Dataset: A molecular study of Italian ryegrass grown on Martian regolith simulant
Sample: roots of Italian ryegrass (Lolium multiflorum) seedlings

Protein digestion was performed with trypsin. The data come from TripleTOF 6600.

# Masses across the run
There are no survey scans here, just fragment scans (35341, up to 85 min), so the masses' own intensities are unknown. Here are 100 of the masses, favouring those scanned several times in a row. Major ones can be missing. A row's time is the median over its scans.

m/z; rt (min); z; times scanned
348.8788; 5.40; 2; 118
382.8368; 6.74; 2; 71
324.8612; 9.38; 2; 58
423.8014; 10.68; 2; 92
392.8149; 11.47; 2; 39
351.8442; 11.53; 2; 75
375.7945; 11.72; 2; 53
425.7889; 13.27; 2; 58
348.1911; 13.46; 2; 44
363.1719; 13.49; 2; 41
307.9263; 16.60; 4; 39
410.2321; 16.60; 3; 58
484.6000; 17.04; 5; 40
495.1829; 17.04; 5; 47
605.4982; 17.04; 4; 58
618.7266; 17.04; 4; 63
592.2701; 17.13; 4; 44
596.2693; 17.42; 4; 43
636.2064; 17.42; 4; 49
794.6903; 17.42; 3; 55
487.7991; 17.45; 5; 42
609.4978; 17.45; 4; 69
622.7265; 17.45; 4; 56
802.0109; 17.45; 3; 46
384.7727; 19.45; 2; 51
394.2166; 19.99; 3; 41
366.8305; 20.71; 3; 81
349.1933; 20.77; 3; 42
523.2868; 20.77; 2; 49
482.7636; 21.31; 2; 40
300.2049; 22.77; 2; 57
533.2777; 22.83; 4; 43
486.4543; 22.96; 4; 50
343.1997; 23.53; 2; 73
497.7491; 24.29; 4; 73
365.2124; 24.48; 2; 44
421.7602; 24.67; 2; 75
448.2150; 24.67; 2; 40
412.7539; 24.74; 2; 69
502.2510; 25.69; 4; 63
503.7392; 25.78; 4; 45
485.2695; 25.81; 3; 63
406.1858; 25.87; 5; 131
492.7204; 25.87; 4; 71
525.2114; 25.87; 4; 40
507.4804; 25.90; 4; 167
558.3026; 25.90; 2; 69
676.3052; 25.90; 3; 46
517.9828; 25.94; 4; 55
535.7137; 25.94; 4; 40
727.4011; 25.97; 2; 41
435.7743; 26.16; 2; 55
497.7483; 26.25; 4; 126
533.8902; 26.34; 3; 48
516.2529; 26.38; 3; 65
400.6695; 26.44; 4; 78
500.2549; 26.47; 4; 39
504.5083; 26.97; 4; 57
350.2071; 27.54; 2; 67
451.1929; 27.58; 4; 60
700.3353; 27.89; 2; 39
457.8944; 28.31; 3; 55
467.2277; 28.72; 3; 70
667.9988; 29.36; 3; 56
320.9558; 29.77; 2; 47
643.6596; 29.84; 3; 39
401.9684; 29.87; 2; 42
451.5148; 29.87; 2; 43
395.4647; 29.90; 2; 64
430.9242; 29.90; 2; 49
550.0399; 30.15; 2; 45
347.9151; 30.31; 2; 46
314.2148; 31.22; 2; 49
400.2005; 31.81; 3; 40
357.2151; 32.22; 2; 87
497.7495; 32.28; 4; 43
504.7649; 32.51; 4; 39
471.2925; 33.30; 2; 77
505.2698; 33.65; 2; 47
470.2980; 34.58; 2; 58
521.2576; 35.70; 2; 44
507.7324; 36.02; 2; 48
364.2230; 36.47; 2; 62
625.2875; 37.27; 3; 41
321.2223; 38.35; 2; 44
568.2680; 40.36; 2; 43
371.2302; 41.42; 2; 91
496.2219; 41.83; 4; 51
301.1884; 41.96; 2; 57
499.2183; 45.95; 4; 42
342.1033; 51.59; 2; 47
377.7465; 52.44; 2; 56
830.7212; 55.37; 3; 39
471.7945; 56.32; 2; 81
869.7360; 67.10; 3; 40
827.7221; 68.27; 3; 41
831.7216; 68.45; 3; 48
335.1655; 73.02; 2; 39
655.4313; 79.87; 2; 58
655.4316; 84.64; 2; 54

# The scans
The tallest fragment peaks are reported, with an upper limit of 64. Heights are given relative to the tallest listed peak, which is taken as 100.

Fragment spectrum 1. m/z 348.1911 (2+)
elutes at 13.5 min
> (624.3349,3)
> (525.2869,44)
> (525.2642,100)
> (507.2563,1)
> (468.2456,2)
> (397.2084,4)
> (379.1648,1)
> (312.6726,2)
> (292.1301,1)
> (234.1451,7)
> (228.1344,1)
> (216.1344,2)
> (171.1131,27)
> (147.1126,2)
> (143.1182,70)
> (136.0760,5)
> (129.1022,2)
Fragment assignments:
* 147.1126 = y1+ +K
* 234.1451 = y2+ +S
* 397.2084 = y3+ +Y
* 468.2456 = y4+ +A
* 525.2642 = y5+ +G
* 624.3349 = y6+ +V
* 312.6726 = y6++
* 171.1131 = b2+ +AV
* 228.1344 = b3+ +G
* 129.1022 = y1-H2O+
* 216.1344 = y2-H2O+
* 507.2563 = y5-H2O+
* 143.1182 = a2+
* 292.1301 = internal GAY
* 379.1648 = internal GAYS
* 136.0760 = imm Y
Peptide call: AVGAYSK (confident)
From: Protease 1 (P15636, Achromobacter lyticus), a common contaminant

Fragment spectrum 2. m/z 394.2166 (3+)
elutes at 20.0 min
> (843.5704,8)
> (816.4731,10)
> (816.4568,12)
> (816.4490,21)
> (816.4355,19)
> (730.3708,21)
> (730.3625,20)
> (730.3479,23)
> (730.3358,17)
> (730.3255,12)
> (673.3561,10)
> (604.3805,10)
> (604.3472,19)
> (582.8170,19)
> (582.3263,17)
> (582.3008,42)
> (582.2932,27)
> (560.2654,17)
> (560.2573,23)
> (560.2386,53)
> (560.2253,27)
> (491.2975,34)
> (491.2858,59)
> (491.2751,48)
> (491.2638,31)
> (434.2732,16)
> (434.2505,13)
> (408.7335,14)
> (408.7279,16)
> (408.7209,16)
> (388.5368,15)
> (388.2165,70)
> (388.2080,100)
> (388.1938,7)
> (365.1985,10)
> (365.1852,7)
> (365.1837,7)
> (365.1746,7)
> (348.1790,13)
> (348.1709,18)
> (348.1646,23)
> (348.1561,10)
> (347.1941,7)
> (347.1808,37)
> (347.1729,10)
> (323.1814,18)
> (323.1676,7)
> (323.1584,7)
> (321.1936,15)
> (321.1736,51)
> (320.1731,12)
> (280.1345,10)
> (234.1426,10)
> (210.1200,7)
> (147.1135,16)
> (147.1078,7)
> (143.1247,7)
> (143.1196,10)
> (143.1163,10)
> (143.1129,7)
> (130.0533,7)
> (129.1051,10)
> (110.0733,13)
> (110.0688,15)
Fragment assignments:
* 147.1135 = y1+ +K
* 234.1426 = y2+ +S
* 321.1736 = y3+ +S
* 434.2505 = y4+ +I
* 491.2858 = y5+ +G
* 604.3805 = y6+ +I
* 816.4490 = y8+ +PD
* 408.7279 = y8++
* 365.1985 = b3+ +QVH
* 129.1051 = y1-H2O+
* 210.1200 = b2-H2O+
* 347.1808 = b3-H2O+
* 348.1646 = b3-NH3+
* 560.2386 = b5-NH3+
* 280.1345 = b5-H2O++
* 673.3561 = b6-NH3+
* 730.3479 = b7-NH3+
* 365.1852 = b7-H2O++
* 388.2080 = p-H2O+++
* 388.5368 = p-NH3+++
* 110.0733 = imm H
Peptide call: QVHPDIGISSK (confident)
From: Histone H2B (QYE76_048322, A0AAD8QGL9)

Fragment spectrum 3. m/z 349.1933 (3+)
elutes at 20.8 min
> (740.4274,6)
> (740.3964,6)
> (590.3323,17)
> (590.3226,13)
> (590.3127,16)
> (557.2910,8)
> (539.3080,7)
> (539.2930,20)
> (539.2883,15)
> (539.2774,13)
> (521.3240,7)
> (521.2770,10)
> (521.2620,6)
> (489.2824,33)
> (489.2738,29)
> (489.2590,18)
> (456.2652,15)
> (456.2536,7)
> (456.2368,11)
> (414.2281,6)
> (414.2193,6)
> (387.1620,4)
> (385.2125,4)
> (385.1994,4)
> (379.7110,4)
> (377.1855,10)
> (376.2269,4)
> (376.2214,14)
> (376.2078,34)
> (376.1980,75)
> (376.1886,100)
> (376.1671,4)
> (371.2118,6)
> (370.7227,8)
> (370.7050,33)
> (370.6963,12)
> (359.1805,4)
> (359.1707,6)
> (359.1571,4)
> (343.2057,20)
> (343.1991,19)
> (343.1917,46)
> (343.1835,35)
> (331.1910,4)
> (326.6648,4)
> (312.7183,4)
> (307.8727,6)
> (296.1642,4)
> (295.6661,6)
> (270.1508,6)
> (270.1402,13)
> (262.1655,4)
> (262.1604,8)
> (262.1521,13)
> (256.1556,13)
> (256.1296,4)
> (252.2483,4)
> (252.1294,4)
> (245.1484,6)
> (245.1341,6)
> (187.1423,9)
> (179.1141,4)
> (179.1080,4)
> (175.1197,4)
Fragment assignments:
* 175.1197 = y1+ +R
* 262.1521 = y2+ +S
* 376.1980 = y3+ +N
* 489.2738 = y4+ +L
* 245.1484 = y4++
* 590.3226 = y5+ +T
* 295.6661 = y5++
* 331.1910 = y6++ +A
* 379.7110 = y7++ +P
* 385.2125 = b4+
* 456.2536 = b5+ +A
* 557.2910 = b6+ +T
* 245.1341 = y2-NH3+
* 359.1707 = y3-NH3+
* 740.3964 = y7-H2O+
* 370.7050 = y7-H2O++
* 371.2118 = y7-NH3++
* 414.2193 = y8-H2O++
* 270.1402 = b3-H2O+
* 539.2774 = b6-H2O+
* 343.1917 = p-H2O+++
* 256.1296 = internal SPA
* 270.1508 = internal PAT
* 296.1642 = y5++ isotope
Peptide call: LSSPATLNSR (confident)
From: Trypsin (P00761, Sus scrofa), a common contaminant

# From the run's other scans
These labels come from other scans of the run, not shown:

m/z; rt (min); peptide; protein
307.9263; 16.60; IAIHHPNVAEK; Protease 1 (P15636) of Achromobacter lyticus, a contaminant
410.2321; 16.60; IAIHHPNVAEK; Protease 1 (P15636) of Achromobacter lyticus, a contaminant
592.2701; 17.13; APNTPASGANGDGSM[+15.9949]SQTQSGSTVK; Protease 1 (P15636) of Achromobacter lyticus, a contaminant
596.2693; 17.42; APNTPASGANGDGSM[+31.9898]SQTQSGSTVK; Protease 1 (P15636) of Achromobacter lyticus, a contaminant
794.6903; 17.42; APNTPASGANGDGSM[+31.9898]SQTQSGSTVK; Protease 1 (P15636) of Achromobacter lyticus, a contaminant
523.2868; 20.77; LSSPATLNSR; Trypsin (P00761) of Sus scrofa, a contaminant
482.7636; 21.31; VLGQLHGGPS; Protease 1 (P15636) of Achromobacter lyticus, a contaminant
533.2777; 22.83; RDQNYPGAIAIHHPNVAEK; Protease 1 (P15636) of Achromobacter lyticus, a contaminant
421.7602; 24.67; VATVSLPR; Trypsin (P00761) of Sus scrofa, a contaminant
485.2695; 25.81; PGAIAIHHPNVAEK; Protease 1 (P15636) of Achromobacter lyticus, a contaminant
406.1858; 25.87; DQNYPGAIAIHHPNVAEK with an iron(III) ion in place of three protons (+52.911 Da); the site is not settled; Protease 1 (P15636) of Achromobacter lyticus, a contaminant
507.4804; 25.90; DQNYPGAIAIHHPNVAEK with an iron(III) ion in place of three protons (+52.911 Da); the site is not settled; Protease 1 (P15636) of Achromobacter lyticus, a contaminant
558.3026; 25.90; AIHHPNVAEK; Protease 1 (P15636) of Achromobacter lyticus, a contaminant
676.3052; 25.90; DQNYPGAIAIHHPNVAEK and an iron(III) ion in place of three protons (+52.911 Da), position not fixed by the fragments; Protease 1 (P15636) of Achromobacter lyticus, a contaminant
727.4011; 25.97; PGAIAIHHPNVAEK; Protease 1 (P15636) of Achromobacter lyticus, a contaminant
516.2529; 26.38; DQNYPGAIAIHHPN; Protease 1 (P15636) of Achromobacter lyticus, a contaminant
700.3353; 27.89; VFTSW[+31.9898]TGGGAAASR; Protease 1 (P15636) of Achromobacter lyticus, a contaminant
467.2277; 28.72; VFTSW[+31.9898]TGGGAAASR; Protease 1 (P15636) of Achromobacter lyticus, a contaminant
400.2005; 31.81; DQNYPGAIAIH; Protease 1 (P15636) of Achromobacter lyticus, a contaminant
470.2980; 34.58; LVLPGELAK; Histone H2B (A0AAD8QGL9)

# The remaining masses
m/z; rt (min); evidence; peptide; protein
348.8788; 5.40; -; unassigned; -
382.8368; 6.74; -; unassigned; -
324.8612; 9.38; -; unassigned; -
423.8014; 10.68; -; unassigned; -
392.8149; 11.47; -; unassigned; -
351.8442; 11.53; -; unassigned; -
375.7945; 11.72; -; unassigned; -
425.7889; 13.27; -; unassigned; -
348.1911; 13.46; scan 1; AVGAYSK; Protease 1 (P15636) of Achromobacter lyticus, a contaminant
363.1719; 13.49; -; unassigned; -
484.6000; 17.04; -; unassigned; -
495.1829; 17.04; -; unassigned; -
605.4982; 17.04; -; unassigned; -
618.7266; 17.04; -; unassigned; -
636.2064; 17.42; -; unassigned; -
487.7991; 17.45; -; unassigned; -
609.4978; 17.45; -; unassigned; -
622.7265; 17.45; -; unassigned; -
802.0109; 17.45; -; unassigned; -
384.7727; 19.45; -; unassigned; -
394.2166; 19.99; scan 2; QVHPDIGISSK; Histone H2B (A0AAD8QGL9)
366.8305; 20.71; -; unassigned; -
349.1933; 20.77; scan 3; LSSPATLNSR; Trypsin (P00761) of Sus scrofa, a contaminant
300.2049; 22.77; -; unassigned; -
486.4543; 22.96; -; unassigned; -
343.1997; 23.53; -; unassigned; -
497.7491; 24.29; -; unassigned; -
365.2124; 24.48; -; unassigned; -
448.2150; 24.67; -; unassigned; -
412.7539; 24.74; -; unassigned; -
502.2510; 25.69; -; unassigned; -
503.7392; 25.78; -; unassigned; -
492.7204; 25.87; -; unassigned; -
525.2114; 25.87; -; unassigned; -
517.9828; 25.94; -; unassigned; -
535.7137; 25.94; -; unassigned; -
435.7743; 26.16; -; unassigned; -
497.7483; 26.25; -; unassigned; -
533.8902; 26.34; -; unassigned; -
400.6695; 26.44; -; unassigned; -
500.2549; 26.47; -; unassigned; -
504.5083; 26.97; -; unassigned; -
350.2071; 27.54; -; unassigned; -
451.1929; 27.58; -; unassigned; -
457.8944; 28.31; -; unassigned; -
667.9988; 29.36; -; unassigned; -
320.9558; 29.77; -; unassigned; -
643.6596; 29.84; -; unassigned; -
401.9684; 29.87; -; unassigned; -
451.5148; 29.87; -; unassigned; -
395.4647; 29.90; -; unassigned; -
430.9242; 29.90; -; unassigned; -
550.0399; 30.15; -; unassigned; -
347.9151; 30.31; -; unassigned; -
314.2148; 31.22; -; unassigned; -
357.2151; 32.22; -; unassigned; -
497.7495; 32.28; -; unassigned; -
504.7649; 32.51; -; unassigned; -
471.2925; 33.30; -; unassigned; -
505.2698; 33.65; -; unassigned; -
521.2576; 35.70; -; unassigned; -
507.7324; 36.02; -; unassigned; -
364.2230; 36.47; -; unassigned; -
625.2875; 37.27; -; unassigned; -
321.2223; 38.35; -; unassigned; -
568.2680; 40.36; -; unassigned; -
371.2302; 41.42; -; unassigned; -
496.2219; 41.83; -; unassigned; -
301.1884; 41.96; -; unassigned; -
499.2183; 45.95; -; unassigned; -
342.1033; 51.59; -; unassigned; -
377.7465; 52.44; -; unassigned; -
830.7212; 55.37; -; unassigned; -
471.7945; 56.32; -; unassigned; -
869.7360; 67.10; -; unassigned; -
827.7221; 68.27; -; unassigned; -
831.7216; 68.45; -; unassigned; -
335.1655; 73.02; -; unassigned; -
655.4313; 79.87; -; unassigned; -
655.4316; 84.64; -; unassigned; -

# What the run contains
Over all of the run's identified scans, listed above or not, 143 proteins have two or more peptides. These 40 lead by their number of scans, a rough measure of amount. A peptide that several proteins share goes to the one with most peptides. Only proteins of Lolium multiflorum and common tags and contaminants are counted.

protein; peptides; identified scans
Protease 1 (P15636, Achromobacter lyticus), a common contaminant; 43; 102
Trypsin (P00761, Sus scrofa), a common contaminant; 13; 20
Keratin, type II cytoskeletal 1 (KRT1, P04264, Homo sapiens), a common contaminant; 15; 18
Heat shock protein 70 (QYE76_068999, A0AAD8SFX7); 14; 17
14-3-3 domain-containing protein (QYE76_044434, A0AAD8TJB8); 14; 17
Salt stress root protein RS1 (QYE76_051595, A0AAD8SS65); 11; 15
ATP synthase subunit beta (QYE76_015654, A0AAD8X9D8); 14; 14
phosphopyruvate hydratase (QYE76_069536, A0AAD8SHY3); 10; 14
Fructose-bisphosphate aldolase (QYE76_057185, A0AAD8WNU3); 12; 13
Glyceraldehyde-3-phosphate dehydrogenase (QYE76_033508, A0AAD8QWT0); 12; 13
Phenylalanine ammonia-lyase (QYE76_023789, A0AAD8VSM0); 12; 12
Phosphoglycerate kinase (QYE76_020791, A0AAD8VQB9); 11; 12
Histidine kinase/HSP90-like ATPase domain-containing protein (QYE76_029861, A0AAD8QNP0); 10; 12
5-methyltetrahydropteroyltriglutamate--homocysteine S-methyltransferase (QYE76_001110, A0AAD8RK10); 11; 11
ATP synthase subunit alpha (QYE76_028873, A0AAD8QMS5); 10; 11
Protein disulfide-isomerase (QYE76_017973, A0AAD8PJ50); 10; 10
Histone H4 (QYE76_020486, A0AAD8R8K0); 8; 10
phosphoglycerate mutase (2,3-diphosphoglycerate-independent) (QYE76_055733, A0AAD8T1B4); 9; 9
Uncharacterized protein (QYE76_051397, A0AAD8SRT2); 8; 9
Histone H2B (QYE76_048322, A0AAD8QGL9); 7; 9
Keratin, type I cytoskeletal 9 (KRT9, P35527, Homo sapiens), a common contaminant; 8; 8
Uncharacterized protein (QYE76_068184, A0AAD8SES9); 8; 8
H(+)-transporting two-sector ATPase (QYE76_036411, A0AAD8VQ47); 8; 8
23 kDa jasmonate-induced protein-like (QYE76_048725, A0AAD8WG61); 7; 8
Sucrose synthase (QYE76_027488, A0AAD8VGF0); 7; 7
UTP--glucose-1-phosphate uridylyltransferase (QYE76_007073, A0AAD8RVZ5); 7; 7
Transaldolase (QYE76_057546, A0AAD8T3L0); 7; 7
Actin (QYE76_060404, A0AAD8RZ03); 7; 7
Annexin (QYE76_025450, A0AAD8RIK6); 7; 7
Ribosomal protein L3 (QYE76_064802, A0AAD8WAK2); 6; 7
Malate dehydrogenase (QYE76_011482, A0AAD8X5C8); 5; 7
5-methyltetrahydropteroyltriglutamate--homocysteine S-methyltransferase (QYE76_017746, A0AAD8W3I6); 6; 6
Vacuolar proton pump subunit B (QYE76_027269, A0AAD8VDW2); 6; 6
Aldehyde dehydrogenase domain-containing protein (QYE76_029329, A0AAD8QMM2); 6; 6
Ribulose bisphosphate carboxylase large chain (rbcL, K4PAD3); 6; 6
Elongation factor 1-alpha (LmEF1A, A0A8S0NNL6); 6; 6
S-adenosylmethionine synthase (QYE76_052767, A0AAD8SW75); 6; 6
Caffeic acid 3-O-methyltransferase (QYE76_032638, A0AAD8QV45); 6; 6
L-ascorbate peroxidase (QYE76_038501, A0AAD8T926); 6; 6
phosphoenolpyruvate carboxylase (QYE76_004492, A0AAD8RTB9); 5; 6